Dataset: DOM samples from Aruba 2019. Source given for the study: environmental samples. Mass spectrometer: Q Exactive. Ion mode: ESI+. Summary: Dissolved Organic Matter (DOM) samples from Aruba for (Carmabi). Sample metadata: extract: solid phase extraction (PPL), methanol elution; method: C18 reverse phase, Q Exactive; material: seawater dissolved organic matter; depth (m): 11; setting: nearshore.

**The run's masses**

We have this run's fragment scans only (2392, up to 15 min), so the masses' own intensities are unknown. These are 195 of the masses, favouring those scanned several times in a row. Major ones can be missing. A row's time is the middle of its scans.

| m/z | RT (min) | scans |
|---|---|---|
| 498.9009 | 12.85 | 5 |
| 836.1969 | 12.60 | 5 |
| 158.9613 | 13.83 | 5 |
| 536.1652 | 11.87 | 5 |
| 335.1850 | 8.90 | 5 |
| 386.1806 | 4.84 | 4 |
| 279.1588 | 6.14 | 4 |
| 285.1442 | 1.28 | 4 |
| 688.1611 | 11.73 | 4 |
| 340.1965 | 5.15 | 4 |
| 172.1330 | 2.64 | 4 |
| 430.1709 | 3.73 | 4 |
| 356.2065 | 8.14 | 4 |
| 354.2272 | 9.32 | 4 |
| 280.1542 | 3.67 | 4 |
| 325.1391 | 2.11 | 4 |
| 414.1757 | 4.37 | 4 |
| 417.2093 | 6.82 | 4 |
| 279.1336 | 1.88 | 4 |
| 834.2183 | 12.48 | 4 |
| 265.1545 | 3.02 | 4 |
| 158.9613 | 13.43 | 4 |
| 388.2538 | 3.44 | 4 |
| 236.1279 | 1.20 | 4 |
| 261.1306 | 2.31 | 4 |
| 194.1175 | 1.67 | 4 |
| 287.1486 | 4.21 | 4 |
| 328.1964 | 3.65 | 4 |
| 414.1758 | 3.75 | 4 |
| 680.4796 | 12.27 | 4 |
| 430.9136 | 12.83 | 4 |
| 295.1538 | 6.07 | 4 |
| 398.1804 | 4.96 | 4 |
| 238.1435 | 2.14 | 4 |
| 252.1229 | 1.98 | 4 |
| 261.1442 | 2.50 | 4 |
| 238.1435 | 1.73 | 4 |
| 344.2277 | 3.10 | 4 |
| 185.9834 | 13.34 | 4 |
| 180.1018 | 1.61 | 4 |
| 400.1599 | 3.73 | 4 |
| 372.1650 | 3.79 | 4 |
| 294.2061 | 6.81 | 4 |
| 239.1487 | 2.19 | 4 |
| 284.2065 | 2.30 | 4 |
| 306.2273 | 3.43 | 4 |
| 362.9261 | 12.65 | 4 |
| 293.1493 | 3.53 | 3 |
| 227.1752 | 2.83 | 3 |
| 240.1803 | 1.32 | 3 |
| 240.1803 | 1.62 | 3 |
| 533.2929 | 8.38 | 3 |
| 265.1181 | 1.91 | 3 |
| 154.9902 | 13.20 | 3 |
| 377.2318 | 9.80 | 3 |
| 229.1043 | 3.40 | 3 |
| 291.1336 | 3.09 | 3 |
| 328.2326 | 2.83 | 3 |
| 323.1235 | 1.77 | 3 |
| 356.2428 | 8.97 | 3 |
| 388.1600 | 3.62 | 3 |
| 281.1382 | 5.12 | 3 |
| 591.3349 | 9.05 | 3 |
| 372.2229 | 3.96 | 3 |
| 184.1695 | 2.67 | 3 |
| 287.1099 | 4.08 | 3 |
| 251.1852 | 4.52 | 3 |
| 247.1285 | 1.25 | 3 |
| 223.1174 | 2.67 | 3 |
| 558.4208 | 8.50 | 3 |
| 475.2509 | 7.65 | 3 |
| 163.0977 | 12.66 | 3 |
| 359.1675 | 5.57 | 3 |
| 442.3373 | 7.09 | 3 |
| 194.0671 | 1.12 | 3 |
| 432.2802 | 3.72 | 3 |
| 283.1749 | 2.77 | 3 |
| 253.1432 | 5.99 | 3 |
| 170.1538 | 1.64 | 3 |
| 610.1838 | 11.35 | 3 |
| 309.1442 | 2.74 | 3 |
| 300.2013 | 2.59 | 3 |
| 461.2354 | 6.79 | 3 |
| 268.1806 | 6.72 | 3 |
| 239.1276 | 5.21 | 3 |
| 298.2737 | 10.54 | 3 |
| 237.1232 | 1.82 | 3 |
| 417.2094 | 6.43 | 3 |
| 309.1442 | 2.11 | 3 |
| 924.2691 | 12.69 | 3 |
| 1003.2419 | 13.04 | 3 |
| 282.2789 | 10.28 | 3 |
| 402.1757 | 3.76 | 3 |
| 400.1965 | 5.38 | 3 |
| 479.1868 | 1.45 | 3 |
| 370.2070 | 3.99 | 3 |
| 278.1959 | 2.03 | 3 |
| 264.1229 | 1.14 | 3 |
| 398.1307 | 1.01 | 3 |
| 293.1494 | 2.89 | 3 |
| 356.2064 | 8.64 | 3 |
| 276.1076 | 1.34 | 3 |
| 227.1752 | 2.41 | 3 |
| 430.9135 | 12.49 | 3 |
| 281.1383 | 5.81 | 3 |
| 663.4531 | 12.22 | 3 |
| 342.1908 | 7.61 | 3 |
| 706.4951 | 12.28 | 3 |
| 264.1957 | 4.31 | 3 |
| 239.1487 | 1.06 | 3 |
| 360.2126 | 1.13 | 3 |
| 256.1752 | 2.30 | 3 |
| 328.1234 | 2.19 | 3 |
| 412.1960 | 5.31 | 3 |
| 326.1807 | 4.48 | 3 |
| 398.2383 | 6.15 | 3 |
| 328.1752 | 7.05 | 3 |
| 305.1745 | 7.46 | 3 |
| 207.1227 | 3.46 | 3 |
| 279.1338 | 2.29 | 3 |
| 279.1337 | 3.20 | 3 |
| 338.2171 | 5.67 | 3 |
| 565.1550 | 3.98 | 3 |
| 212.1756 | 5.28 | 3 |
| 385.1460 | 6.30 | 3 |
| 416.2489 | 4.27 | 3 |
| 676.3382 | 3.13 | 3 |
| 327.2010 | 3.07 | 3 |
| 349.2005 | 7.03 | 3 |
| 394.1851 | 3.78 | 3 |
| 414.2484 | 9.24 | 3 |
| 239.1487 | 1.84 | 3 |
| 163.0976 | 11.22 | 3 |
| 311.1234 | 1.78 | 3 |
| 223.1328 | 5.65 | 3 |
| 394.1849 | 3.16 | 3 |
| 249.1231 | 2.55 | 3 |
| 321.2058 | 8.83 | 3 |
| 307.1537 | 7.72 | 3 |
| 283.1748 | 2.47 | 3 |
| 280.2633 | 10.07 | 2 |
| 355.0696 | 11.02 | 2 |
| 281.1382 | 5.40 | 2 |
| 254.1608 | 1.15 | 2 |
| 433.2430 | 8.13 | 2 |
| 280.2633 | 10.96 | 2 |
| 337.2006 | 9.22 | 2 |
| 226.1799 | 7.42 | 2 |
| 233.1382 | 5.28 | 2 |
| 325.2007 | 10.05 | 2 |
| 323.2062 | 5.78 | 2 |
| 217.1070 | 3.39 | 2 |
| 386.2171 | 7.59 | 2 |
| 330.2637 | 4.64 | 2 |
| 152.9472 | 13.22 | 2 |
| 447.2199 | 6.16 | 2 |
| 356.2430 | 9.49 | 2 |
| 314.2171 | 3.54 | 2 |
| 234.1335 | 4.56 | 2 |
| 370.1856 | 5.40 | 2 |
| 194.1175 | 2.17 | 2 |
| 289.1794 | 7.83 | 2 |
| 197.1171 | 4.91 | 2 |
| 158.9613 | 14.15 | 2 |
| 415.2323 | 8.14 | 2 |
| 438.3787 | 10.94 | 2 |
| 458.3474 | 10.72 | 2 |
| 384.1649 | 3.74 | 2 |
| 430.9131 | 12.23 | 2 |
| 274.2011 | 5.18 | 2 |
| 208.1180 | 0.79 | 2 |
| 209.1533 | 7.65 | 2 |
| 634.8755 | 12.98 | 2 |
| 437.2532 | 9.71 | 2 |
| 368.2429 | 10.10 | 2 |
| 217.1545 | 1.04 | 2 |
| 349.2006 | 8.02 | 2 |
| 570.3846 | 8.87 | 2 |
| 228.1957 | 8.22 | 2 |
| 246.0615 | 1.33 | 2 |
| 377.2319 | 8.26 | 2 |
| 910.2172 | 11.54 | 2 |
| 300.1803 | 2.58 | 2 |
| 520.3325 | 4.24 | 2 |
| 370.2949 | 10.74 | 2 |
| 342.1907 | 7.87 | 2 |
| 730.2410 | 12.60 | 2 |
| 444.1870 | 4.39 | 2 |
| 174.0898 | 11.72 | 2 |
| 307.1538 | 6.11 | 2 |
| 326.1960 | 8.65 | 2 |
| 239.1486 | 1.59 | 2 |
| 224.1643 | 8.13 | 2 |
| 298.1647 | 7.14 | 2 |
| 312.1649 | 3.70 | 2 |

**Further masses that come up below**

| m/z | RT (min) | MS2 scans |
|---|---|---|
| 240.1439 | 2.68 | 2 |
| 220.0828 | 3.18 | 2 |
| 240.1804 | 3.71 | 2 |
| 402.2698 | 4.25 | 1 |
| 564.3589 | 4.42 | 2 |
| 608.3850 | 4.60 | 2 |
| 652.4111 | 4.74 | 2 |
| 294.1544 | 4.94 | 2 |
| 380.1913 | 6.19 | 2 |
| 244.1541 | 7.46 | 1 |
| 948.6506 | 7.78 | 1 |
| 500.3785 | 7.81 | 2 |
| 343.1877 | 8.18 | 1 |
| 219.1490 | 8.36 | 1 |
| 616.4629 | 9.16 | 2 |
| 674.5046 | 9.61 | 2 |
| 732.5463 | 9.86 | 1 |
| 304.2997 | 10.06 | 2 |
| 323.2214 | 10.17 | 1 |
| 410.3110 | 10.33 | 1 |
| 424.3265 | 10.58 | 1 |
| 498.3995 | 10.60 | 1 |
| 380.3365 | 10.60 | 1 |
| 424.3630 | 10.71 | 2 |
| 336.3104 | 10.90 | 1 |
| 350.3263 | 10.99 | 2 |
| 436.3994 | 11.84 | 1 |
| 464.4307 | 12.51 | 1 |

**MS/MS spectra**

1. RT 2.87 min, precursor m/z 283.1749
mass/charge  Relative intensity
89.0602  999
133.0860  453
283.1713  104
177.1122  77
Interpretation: [M+H]+, C12H26O7, OCCOCCOCCOCCOCCOCCO, Hexaethylene glycol [level 2]. (Organic oxygen compounds / Organooxygen compounds).
Fragment ions:
- m/z 177.1122 C8H17O4+ from *CCOCCOCCOCCO
- m/z 133.0860 C6H13O3+ from *CCOCCOCCO
- m/z 89.0602 C4H9O2+ from *CCOCCO

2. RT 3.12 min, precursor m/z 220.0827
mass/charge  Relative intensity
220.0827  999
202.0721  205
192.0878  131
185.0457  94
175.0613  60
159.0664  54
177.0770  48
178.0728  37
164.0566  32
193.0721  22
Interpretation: [M+H]+ of C9H9N5O2; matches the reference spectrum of CCC(=O)c1cnc2[nH]c(N)nc(=O)c2n1.
Fragment ions:
- m/z 220.0827 C9H10N5O2+ precursor
- m/z 202.0721 C9H8N5O+ loss of H2O
- m/z 193.0721 C8H9N4O2+ loss of HCN
- m/z 192.0878 C8H10N5O+ loss of CO
- m/z 185.0457 C9H5N4O+ loss of H2O + NH3
- m/z 178.0728 C7H8N5O+ loss of C2H2O
- m/z 177.0770 C8H9N4O+ loss of HNCO
- m/z 175.0613 C8H7N4O+ loss of CH3NO
- m/z 164.0566 C6H6N5O+ from *c1cnc2[nH]c(N)nc(=O)c2n1
- m/z 159.0664 C8H7N4+ loss of CH3NO2

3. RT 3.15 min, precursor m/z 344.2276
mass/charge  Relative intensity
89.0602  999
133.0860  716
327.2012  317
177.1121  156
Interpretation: [M+NH4]+ of C14H30O8: heptaethylene glycol, OCCOCCOCCOCCOCCOCCOCCO. (p = 0.96). Class: Organooxygen compounds.
Fragment ions:
- m/z 327.2012 C14H31O8+ loss of NH3
- m/z 177.1121 C8H17O4+ from *CCOCCOCCOCCO
- m/z 133.0860 C6H13O3+ from *CCOCCOCCO
- m/z 89.0602 C4H9O2+ from *CCOCCO
Possible structures for C14H30O8 [M+NH4]+ (probability):
- heptaethylene glycol, OCCOCCOCCOCCOCCOCCOCCO: 0.96
- not listed: 0.04

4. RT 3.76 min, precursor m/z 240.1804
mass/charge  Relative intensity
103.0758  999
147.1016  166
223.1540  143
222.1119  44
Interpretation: [M+NH4]+ of C10H22O5: Tetraglyme, COCCOCCOCCOCCOC. (p = 0.97). Class: Organooxygen compounds.
Fragment ions:
- m/z 223.1540 C10H23O5+ loss of NH3
- m/z 147.1016 C7H15O3+ from *CCOCCOCCOC
- m/z 103.0758 C5H11O2+ from *CCOCCOC
Possible structures for C10H22O5 [M+NH4]+ (probability):
- Tetraglyme, COCCOCCOCCOCCOC: 0.97
- not listed: 0.03

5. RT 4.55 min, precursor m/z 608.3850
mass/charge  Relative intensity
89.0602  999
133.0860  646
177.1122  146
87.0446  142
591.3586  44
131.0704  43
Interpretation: [M+NH4]+ of C26H54O14. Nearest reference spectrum HO-PEG13-OH, OCCOCCOCCOCCOCCOCCOCCOCCOCCOCCOCCOCCOCCO; the fit is partial, so an isomer is as likely.
Fragment ions:
- m/z 177.1122 C8H17O4+
- m/z 133.0860 C6H13O3+
- m/z 89.0602 C4H9O2+
- m/z 87.0446 C4H7O2+

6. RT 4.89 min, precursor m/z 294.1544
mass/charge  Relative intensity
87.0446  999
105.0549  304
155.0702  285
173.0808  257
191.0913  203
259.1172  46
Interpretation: Tentatively 3R-[3R-(3R-Hydroxybutyryloxy)-butyryloxy)buteric acid, CC(O)CC(=O)OC(C)CC(=O)OC(C)CC(=O)O (C12H20O7, [M+NH4]+). (p = 0.70). Class: Carboxylic acids and derivatives.
Fragment ions:
- m/z 259.1172 C12H19O6+ loss of H2O + NH3
- m/z 191.0913 C8H15O5+
- m/z 173.0808 C8H13O4+
- m/z 155.0702 C8H11O3+
- m/z 105.0549 C4H9O3+
- m/z 87.0446 C4H7O2+
Possible structures for C12H20O7 [M+NH4]+ (probability):
- 3R-[3R-(3R-Hydroxybutyryloxy)-butyryloxy)buteric acid, CC(O)CC(=O)OC(C)CC(=O)OC(C)CC(=O)O: 0.70
- not listed: 0.30

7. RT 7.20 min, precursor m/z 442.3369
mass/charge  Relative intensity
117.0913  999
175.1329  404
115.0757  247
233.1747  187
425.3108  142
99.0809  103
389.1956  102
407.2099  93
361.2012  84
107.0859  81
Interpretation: [M+NH4]+ of C21H44O8; probably PPG (7), CC(O)COC(C)COC(C)COC(C)COC(C)COC(C)COC(C)CO or a near isomer. (p = 0.77). Class: Organooxygen compounds.
Fragment ions:
- m/z 425.3108 C21H45O8+ loss of NH3
- m/z 233.1747 C12H25O4+
- m/z 175.1329 C9H19O3+
- m/z 117.0913 C6H13O2+
- m/z 115.0757 C6H11O2+
- m/z 107.0859 C8H11+
- m/z 99.0809 C6H11O+
Possible structures for C21H44O8 [M+NH4]+ (probability):
- PPG (7), CC(O)COC(C)COC(C)COC(C)COC(C)COC(C)COC(C)CO: 0.42
- OCCCOCCCOCCCOCCCOCCCOCCCOCCCO: 0.10
- CC(O)COCC(C)OCC(C)OCC(C)OCC(C)OCC(C)OCC(C)O: 0.07
- not listed: 0.41

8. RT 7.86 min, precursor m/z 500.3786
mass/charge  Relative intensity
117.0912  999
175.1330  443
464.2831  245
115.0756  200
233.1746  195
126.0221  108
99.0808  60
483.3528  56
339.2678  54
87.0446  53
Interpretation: [M+NH4]+ of C24H50O9; probably PPG (8), CC(O)COC(C)COC(C)COC(C)COC(C)COC(C)COC(C)COC(C)CO or a near isomer. (p = 0.82). Class: Organooxygen compounds.
Fragment ions:
- m/z 483.3528 C24H51O9+ loss of NH3
- m/z 233.1746 C12H25O4+
- m/z 175.1330 C9H19O3+
- m/z 117.0912 C6H13O2+
- m/z 115.0756 C6H11O2+
- m/z 99.0808 C6H11O+
- m/z 87.0446 C4H7O2+
Possible structures for C24H50O9 [M+NH4]+ (probability):
- PPG (8), CC(O)COC(C)COC(C)COC(C)COC(C)COC(C)COC(C)COC(C)CO: 0.21
- not listed: 0.79

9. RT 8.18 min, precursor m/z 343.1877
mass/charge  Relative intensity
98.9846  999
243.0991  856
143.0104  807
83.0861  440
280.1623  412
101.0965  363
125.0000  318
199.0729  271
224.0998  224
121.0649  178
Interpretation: Tentatively bis(2-butoxyethyl) 2-hydroxyethyl phosphate, CCCCOCCOP(=O)(OCCO)OCCOCCCC (C14H31O7P, [M+H]+). (p = 0.62). Class: Organic phosphoric acids and derivatives.
Fragment ions:
- m/z 243.0991 C8H20O6P+
- m/z 199.0729 C6H16O5P+
- m/z 143.0104 C2H8O5P+
- m/z 125.0000 C2H6O4P+
- m/z 121.0649 C8H9O+
- m/z 101.0965 C6H13O+
- m/z 98.9846 H4O4P+
- m/z 83.0861 C6H11+
Possible structures for C14H31O7P [M+H]+ (probability):
- bis(2-butoxyethyl) 2-hydroxyethyl phosphate, CCCCOCCOP(=O)(OCCO)OCCOCCCC: 0.62
- CCCCOCCOCCOP(=O)(O)OCCOCCCC (in silico): 0.05
- not listed: 0.33

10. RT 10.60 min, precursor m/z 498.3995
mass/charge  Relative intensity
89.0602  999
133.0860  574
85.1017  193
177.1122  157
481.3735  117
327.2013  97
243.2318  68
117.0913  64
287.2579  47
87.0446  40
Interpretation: Tentatively CCCCCCCCCCCOCCOCCOCCOCCOCCOCCOCCO or a related isomer (C25H52O8, [M+NH4]+). (p = 0.56). Class: Organooxygen compounds.
Fragment ions:
- m/z 481.3735 C25H53O8+ loss of NH3
- m/z 327.2013 C14H31O8+
- m/z 243.2318 C15H31O2+
- m/z 177.1122 C8H17O4+
- m/z 133.0860 C6H13O3+
- m/z 117.0913 C6H13O2+
- m/z 89.0602 C4H9O2+
- m/z 87.0446 C4H7O2+
- m/z 85.1017 C6H13+

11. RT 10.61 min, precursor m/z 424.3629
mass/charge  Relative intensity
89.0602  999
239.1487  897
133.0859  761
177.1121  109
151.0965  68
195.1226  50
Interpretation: [M+NH4]+ of C22H46O6; probably Laureth-5, CCCCCCCCCCCCOCCOCCOCCOCCOCCO or a near isomer. (p = 0.78). Class: Organooxygen compounds.
Fragment ions:
- m/z 239.1487 C10H23O6+
- m/z 195.1226 C8H19O5+
- m/z 151.0965 C6H15O4+
Possible structures for C22H46O6 [M+NH4]+ (probability):
- Laureth-5, CCCCCCCCCCCCOCCOCCOCCOCCOCCO: 0.49
- CCCCCCCCCCC(C)OCCOCCOCCOCCOCCO: 0.17
- CCCCCCCCCC(CC)OCCOCCOCCOCCOCCO: 0.09
- CCCCCCCC(CCCC)OCCOCCOCCOCCOCCO: 0.04
- not listed: 0.21

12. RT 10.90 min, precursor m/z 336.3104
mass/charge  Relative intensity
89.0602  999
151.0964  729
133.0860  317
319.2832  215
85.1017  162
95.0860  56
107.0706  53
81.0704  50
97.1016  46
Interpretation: [M+NH4]+ of C18H38O4; probably Triethylene Glycol Monododecyl Ether, CCCCCCCCCCCCOCCOCCOCCO or a near isomer. (p = 0.72). Class: Organooxygen compounds.
Fragment ions:
- m/z 151.0964 C6H15O4+
- m/z 107.0706 C4H11O3+
- m/z 97.1016 C7H13+
- m/z 95.0860 C7H11+
- m/z 85.1017 C6H13+
- m/z 81.0704 C6H9+

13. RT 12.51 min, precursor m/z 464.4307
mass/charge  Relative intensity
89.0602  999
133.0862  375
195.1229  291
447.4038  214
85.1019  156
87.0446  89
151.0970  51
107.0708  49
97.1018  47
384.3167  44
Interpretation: Tentatively 2-[2-[2-(2-octadecoxyethoxy)ethoxy]ethoxy]ethanol, CCCCCCCCCCCCCCCCCCOCCOCCOCCOCCO or a related isomer (C26H54O5, [M+NH4]+). (p = 0.69). Class: Organooxygen compounds.
Fragment ions:
- m/z 447.4038 C26H55O5+ loss of NH3
- m/z 195.1229 C8H19O5+
- m/z 151.0970 C6H15O4+
- m/z 107.0708 C4H11O3+
- m/z 97.1018 C7H13+
- m/z 87.0446 C4H7O2+
- m/z 85.1019 C6H13+

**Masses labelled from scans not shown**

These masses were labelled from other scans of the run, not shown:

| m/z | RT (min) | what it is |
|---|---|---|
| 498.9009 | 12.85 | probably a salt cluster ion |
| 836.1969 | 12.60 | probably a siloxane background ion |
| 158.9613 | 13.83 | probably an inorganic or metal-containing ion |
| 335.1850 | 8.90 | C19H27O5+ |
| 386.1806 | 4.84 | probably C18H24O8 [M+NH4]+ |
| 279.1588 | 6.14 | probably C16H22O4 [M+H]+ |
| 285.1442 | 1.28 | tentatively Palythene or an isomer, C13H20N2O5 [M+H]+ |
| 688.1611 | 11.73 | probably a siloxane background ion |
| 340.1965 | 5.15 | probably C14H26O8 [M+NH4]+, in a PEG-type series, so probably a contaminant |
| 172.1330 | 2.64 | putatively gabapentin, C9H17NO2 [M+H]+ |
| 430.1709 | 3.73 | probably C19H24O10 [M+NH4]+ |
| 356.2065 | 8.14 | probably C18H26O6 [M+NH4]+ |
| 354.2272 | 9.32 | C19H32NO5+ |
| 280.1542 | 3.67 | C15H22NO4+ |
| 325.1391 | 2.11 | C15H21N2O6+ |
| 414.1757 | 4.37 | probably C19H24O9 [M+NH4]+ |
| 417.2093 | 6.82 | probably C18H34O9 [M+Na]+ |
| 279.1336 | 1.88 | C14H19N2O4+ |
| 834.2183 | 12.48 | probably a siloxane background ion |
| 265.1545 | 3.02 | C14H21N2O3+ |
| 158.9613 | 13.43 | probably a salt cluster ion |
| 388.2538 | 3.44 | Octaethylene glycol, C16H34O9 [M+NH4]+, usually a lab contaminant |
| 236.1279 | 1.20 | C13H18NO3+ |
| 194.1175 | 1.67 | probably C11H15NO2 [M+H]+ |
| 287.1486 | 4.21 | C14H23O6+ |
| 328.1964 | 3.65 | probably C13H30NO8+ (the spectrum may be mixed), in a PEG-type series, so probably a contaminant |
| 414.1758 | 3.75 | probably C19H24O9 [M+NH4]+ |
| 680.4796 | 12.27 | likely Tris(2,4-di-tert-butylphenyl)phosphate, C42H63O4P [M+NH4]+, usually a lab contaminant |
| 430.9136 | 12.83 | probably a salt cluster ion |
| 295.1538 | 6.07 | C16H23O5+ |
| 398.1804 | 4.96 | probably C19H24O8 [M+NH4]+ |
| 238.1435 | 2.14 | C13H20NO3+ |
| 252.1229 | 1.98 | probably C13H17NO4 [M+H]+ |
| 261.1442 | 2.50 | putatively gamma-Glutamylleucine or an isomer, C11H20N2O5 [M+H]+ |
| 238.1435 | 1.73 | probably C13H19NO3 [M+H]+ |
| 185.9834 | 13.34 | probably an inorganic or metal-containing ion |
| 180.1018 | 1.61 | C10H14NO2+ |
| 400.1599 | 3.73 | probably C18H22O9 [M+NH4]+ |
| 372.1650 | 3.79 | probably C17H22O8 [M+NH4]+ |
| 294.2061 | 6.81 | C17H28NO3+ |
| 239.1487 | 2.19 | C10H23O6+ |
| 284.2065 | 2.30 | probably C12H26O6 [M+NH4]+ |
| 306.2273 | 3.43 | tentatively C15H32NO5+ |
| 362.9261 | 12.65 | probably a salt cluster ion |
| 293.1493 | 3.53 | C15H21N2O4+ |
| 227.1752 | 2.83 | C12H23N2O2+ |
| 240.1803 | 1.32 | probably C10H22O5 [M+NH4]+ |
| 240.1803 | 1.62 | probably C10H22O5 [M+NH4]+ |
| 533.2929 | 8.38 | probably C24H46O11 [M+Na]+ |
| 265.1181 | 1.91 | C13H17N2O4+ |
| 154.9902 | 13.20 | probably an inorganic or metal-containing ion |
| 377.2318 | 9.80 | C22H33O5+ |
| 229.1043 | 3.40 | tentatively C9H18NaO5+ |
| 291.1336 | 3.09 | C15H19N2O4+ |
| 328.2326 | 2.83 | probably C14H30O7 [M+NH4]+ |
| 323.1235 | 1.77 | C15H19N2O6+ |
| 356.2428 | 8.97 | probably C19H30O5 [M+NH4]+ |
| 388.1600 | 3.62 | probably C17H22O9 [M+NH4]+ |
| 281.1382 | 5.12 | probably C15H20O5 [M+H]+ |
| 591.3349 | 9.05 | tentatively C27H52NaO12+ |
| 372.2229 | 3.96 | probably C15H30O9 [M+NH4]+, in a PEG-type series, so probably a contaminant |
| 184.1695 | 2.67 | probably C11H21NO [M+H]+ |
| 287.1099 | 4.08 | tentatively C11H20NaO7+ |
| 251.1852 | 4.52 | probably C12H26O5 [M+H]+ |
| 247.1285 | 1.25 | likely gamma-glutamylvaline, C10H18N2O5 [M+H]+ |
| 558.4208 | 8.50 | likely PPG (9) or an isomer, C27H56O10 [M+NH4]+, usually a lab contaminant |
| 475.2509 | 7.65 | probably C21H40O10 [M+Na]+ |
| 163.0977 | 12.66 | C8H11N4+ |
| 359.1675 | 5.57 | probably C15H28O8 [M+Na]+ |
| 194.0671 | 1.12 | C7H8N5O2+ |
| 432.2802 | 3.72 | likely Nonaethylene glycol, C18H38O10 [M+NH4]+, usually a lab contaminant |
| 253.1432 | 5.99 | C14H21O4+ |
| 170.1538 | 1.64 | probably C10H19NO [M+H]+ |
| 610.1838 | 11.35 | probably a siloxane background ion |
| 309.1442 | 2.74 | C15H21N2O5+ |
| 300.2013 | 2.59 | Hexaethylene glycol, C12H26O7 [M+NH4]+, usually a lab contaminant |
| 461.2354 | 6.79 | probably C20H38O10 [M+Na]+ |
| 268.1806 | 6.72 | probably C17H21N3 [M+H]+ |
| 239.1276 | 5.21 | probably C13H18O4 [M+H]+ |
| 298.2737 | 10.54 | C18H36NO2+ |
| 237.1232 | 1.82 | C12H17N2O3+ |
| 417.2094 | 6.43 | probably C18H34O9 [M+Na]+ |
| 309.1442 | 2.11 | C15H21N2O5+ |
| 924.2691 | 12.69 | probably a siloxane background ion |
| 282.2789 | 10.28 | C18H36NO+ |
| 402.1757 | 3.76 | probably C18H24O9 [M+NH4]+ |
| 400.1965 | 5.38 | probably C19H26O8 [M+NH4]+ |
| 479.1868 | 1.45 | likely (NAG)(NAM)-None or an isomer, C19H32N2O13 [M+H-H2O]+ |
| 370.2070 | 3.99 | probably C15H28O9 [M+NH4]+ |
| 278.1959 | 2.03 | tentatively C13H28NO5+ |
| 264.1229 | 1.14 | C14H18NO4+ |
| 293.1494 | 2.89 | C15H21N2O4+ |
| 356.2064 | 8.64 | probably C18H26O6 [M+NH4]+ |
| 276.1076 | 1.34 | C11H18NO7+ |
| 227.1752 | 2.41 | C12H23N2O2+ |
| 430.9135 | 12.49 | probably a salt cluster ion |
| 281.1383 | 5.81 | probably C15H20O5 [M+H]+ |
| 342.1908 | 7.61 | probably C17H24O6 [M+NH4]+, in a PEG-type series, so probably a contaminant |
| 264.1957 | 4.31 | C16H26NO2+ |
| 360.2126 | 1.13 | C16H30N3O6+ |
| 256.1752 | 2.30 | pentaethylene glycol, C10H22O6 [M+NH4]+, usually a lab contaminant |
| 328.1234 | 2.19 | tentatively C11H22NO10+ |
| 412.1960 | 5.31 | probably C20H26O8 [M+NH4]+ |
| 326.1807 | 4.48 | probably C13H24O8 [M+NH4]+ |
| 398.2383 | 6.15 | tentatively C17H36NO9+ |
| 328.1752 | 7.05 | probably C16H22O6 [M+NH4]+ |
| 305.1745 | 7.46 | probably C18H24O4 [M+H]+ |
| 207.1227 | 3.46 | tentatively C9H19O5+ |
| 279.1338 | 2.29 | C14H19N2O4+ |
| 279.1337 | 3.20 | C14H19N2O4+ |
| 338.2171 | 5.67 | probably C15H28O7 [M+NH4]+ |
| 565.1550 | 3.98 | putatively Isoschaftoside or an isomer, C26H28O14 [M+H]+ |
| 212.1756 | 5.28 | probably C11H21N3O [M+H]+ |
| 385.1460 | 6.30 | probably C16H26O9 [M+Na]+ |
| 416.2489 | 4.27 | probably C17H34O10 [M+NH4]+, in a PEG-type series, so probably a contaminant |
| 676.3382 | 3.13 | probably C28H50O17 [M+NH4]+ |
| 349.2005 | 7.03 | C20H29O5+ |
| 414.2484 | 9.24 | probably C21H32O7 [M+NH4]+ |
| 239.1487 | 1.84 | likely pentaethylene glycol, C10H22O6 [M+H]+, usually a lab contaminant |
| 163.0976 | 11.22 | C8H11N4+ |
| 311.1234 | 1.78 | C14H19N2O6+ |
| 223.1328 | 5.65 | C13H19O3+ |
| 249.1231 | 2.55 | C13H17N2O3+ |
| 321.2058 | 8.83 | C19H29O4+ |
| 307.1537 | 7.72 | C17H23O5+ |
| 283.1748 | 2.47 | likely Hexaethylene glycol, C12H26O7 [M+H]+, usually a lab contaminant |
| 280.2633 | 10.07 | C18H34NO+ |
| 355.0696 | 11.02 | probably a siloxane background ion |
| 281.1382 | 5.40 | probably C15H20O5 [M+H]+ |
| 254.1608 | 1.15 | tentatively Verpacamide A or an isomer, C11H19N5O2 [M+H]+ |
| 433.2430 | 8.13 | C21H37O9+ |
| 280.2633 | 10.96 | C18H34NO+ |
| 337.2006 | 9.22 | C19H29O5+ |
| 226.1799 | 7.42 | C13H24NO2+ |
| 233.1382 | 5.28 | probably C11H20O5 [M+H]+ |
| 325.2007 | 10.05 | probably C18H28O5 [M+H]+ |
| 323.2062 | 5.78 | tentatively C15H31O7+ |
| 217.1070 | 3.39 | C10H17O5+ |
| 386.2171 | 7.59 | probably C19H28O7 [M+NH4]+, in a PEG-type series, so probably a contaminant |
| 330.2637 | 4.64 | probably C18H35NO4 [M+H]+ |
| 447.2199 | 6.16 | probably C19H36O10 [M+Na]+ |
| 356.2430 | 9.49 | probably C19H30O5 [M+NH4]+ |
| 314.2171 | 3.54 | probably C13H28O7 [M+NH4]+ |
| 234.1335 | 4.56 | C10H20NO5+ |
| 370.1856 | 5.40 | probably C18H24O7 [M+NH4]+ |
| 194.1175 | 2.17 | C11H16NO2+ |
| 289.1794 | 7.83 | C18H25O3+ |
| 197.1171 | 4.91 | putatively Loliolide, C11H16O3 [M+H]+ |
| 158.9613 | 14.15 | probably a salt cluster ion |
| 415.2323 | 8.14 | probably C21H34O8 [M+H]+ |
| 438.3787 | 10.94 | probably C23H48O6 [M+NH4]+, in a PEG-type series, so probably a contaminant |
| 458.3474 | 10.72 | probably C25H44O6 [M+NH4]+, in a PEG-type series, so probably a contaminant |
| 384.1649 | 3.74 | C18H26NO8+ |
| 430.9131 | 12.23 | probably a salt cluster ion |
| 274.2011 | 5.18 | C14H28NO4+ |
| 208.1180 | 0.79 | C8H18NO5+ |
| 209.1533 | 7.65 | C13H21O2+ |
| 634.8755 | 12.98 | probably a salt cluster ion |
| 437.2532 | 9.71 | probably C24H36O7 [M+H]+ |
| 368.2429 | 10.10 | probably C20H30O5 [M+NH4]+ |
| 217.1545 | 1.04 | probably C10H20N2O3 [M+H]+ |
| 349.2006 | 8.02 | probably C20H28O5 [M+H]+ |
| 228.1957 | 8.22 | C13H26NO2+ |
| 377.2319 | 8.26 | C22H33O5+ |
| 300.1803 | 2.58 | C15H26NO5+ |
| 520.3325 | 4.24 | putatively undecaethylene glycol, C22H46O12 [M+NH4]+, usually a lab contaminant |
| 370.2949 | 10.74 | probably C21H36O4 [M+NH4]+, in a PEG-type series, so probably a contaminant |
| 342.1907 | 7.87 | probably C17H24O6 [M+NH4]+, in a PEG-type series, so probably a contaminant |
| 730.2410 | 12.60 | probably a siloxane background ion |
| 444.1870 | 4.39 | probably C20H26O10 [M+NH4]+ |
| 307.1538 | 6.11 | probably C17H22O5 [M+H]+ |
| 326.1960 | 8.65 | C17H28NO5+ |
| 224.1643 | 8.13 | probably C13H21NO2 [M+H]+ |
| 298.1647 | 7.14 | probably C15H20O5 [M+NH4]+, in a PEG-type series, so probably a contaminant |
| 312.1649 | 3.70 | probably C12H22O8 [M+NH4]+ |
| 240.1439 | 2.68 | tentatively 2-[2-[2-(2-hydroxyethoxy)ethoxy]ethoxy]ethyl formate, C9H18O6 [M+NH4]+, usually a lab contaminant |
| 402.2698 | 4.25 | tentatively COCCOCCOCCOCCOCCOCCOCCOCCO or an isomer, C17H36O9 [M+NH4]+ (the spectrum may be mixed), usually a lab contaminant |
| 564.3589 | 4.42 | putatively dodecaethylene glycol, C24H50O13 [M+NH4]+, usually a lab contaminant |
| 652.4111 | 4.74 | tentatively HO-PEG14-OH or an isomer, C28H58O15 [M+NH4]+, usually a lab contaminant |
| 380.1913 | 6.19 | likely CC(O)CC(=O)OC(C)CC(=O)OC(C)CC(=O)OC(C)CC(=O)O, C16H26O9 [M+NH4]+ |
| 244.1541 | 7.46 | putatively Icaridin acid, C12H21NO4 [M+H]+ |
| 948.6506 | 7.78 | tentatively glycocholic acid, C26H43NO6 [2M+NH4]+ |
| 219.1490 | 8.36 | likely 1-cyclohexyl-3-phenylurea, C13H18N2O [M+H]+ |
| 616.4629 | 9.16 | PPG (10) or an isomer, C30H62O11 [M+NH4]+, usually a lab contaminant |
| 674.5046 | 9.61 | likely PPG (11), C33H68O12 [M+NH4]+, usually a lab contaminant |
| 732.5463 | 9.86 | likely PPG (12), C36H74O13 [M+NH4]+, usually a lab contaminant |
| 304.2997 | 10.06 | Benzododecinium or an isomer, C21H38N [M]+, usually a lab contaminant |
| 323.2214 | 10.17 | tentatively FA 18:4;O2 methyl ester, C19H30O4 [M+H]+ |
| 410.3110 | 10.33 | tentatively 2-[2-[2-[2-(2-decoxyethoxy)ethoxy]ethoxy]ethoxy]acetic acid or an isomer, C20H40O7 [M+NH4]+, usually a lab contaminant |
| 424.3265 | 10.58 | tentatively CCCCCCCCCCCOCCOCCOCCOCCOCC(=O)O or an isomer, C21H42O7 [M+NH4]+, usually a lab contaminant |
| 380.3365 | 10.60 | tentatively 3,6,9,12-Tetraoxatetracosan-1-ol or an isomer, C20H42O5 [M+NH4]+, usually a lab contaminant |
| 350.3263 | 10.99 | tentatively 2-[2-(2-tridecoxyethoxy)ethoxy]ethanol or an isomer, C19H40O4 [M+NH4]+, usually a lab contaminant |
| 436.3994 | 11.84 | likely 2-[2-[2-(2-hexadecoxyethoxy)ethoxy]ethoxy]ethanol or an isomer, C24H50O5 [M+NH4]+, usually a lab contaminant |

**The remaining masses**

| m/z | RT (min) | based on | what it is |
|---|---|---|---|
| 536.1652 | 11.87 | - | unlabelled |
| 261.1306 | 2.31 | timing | probably [M+Na]+ of the molecule that gives 256.1752 (pentaethylene glycol), usually a lab contaminant |
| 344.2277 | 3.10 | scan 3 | heptaethylene glycol, C14H30O8 [M+NH4]+, usually a lab contaminant |
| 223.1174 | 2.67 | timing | probably [M+H]+ of the molecule that gives 240.1439 (C9H18O6), usually a lab contaminant |
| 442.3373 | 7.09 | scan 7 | likely PPG (7) or an isomer, C21H44O8 [M+NH4]+, usually a lab contaminant |
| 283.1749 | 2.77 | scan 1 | putatively Hexaethylene glycol, C12H26O7 [M+H]+, usually a lab contaminant |
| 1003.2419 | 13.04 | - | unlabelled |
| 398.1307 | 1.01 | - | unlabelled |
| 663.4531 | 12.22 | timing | probably [M+H]+ of the molecule that gives 680.4796 (likely Tris(2,4-di-tert-butylphenyl)phosphate), usually a lab contaminant |
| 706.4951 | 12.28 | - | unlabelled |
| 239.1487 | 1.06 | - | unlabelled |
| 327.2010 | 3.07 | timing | probably [M+H]+ of the molecule that gives 344.2277 (heptaethylene glycol), usually a lab contaminant |
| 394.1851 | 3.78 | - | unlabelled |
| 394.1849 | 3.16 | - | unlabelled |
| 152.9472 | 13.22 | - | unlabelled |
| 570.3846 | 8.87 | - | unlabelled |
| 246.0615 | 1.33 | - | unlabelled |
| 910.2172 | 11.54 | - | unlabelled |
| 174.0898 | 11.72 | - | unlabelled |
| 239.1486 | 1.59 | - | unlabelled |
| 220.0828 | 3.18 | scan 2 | putatively CCC(=O)c1cnc2[nH]c(N)nc(=O)c2n1, C9H9N5O2 [M+H]+ |
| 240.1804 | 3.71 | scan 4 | Tetraglyme, C10H22O5 [M+NH4]+, usually a lab contaminant |
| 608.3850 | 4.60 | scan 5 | tentatively HO-PEG13-OH or an isomer, C26H54O14 [M+NH4]+, usually a lab contaminant |
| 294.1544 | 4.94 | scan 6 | tentatively 3R-[3R-(3R-Hydroxybutyryloxy)-butyryloxy)buteric acid, C12H20O7 [M+NH4]+ |
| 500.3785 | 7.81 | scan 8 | likely PPG (8) or an isomer, C24H50O9 [M+NH4]+, usually a lab contaminant |
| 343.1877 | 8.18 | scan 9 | tentatively bis(2-butoxyethyl) 2-hydroxyethyl phosphate, C14H31O7P [M+H]+, usually a lab contaminant |
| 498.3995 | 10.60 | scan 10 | tentatively CCCCCCCCCCCOCCOCCOCCOCCOCCOCCOCCO or an isomer, C25H52O8 [M+NH4]+, usually a lab contaminant |
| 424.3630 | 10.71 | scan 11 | likely Laureth-5 or an isomer, C22H46O6 [M+NH4]+, usually a lab contaminant |
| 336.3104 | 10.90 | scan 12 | likely Triethylene Glycol Monododecyl Ether or an isomer, C18H38O4 [M+NH4]+, usually a lab contaminant |
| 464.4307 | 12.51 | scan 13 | tentatively 2-[2-[2-(2-octadecoxyethoxy)ethoxy]ethoxy]ethanol or an isomer, C26H54O5 [M+NH4]+, usually a lab contaminant |

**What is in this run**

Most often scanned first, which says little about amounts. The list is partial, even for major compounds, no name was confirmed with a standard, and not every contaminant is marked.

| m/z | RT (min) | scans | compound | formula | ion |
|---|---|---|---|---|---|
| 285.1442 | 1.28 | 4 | tentatively Palythene or an isomer | C13H20N2O5 | [M+H]+ |
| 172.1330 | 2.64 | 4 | putatively gabapentin | C9H17NO2 | [M+H]+ |
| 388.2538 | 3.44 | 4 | Octaethylene glycol, usually a lab contaminant | C16H34O9 | [M+NH4]+ |
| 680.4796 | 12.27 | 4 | likely Tris(2,4-di-tert-butylphenyl)phosphate, usually a lab contaminant | C42H63O4P | [M+NH4]+ |
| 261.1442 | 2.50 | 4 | putatively gamma-Glutamylleucine or an isomer | C11H20N2O5 | [M+H]+ |
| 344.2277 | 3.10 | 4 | heptaethylene glycol, usually a lab contaminant | C14H30O8 | [M+NH4]+ |
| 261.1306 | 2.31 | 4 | pentaethylene glycol, usually a lab contaminant | C10H22O6 | probably [M+Na]+ |
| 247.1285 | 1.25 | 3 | likely gamma-glutamylvaline | C10H18N2O5 | [M+H]+ |
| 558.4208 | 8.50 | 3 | likely PPG (9) or an isomer, usually a lab contaminant | C27H56O10 | [M+NH4]+ |
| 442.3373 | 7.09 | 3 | likely PPG (7) or an isomer, usually a lab contaminant | C21H44O8 | [M+NH4]+ |
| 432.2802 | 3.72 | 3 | likely Nonaethylene glycol, usually a lab contaminant | C18H38O10 | [M+NH4]+ |
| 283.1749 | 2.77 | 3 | putatively Hexaethylene glycol, usually a lab contaminant | C12H26O7 | [M+H]+ |
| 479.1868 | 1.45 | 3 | likely (NAG)(NAM)-None or an isomer | C19H32N2O13 | [M+H-H2O]+ |
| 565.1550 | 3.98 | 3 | putatively Isoschaftoside or an isomer | C26H28O14 | [M+H]+ |
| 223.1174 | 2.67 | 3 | tentatively 2-[2-[2-(2-hydroxyethoxy)ethoxy]ethoxy]ethyl formate, usually a lab contaminant | C9H18O6 | probably [M+H]+ |
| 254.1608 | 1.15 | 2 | tentatively Verpacamide A or an isomer | C11H19N5O2 | [M+H]+ |
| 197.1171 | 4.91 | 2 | putatively Loliolide | C11H16O3 | [M+H]+ |
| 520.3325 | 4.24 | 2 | putatively undecaethylene glycol, usually a lab contaminant | C22H46O12 | [M+NH4]+ |
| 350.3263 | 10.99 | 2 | tentatively 2-[2-(2-tridecoxyethoxy)ethoxy]ethanol or an isomer, usually a lab contaminant | C19H40O4 | [M+NH4]+ |
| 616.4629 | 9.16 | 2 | PPG (10) or an isomer, usually a lab contaminant | C30H62O11 | [M+NH4]+ |
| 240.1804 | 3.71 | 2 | Tetraglyme, usually a lab contaminant | C10H22O5 | [M+NH4]+ |
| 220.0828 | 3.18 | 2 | putatively CCC(=O)c1cnc2[nH]c(N)nc(=O)c2n1 | C9H9N5O2 | [M+H]+ |
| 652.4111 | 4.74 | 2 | tentatively HO-PEG14-OH or an isomer, usually a lab contaminant | C28H58O15 | [M+NH4]+ |
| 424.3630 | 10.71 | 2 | likely Laureth-5 or an isomer, usually a lab contaminant | C22H46O6 | [M+NH4]+ |
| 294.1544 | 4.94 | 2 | tentatively 3R-[3R-(3R-Hydroxybutyryloxy)-butyryloxy)buteric acid | C12H20O7 | [M+NH4]+ |
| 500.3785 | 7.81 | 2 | likely PPG (8) or an isomer, usually a lab contaminant | C24H50O9 | [M+NH4]+ |
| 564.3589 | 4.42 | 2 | putatively dodecaethylene glycol, usually a lab contaminant | C24H50O13 | [M+NH4]+ |
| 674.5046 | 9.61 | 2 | likely PPG (11), usually a lab contaminant | C33H68O12 | [M+NH4]+ |
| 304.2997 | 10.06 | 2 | Benzododecinium or an isomer, usually a lab contaminant | C21H38N | [M]+ |
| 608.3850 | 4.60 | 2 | tentatively HO-PEG13-OH or an isomer, usually a lab contaminant | C26H54O14 | [M+NH4]+ |
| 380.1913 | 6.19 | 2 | likely CC(O)CC(=O)OC(C)CC(=O)OC(C)CC(=O)OC(C)CC(=O)O | C16H26O9 | [M+NH4]+ |
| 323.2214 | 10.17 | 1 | tentatively FA 18:4;O2 methyl ester | C19H30O4 | [M+H]+ |
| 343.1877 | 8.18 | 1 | tentatively bis(2-butoxyethyl) 2-hydroxyethyl phosphate, usually a lab contaminant | C14H31O7P | [M+H]+ |
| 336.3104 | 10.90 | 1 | likely Triethylene Glycol Monododecyl Ether or an isomer, usually a lab contaminant | C18H38O4 | [M+NH4]+ |
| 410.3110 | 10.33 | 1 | tentatively 2-[2-[2-[2-(2-decoxyethoxy)ethoxy]ethoxy]ethoxy]acetic acid or an isomer, usually a lab contaminant | C20H40O7 | [M+NH4]+ |
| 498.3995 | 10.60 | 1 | tentatively CCCCCCCCCCCOCCOCCOCCOCCOCCOCCOCCO or an isomer, usually a lab contaminant | C25H52O8 | [M+NH4]+ |
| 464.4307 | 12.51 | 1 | tentatively 2-[2-[2-(2-octadecoxyethoxy)ethoxy]ethoxy]ethanol or an isomer, usually a lab contaminant | C26H54O5 | [M+NH4]+ |
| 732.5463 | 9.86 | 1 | likely PPG (12), usually a lab contaminant | C36H74O13 | [M+NH4]+ |
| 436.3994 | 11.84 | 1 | likely 2-[2-[2-(2-hexadecoxyethoxy)ethoxy]ethoxy]ethanol or an isomer, usually a lab contaminant | C24H50O5 | [M+NH4]+ |
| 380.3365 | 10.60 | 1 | tentatively 3,6,9,12-Tetraoxatetracosan-1-ol or an isomer, usually a lab contaminant | C20H42O5 | [M+NH4]+ |
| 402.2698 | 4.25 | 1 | tentatively COCCOCCOCCOCCOCCOCCOCCOCCO or an isomer (the spectrum may be mixed), usually a lab contaminant | C17H36O9 | [M+NH4]+ |
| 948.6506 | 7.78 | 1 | tentatively glycocholic acid | C26H43NO6 | [2M+NH4]+ |
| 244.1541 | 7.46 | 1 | putatively Icaridin acid | C12H21NO4 | [M+H]+ |
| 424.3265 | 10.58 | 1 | tentatively CCCCCCCCCCCOCCOCCOCCOCCOCC(=O)O or an isomer, usually a lab contaminant | C21H42O7 | [M+NH4]+ |
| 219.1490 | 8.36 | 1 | likely 1-cyclohexyl-3-phenylurea | C13H18N2O | [M+H]+ |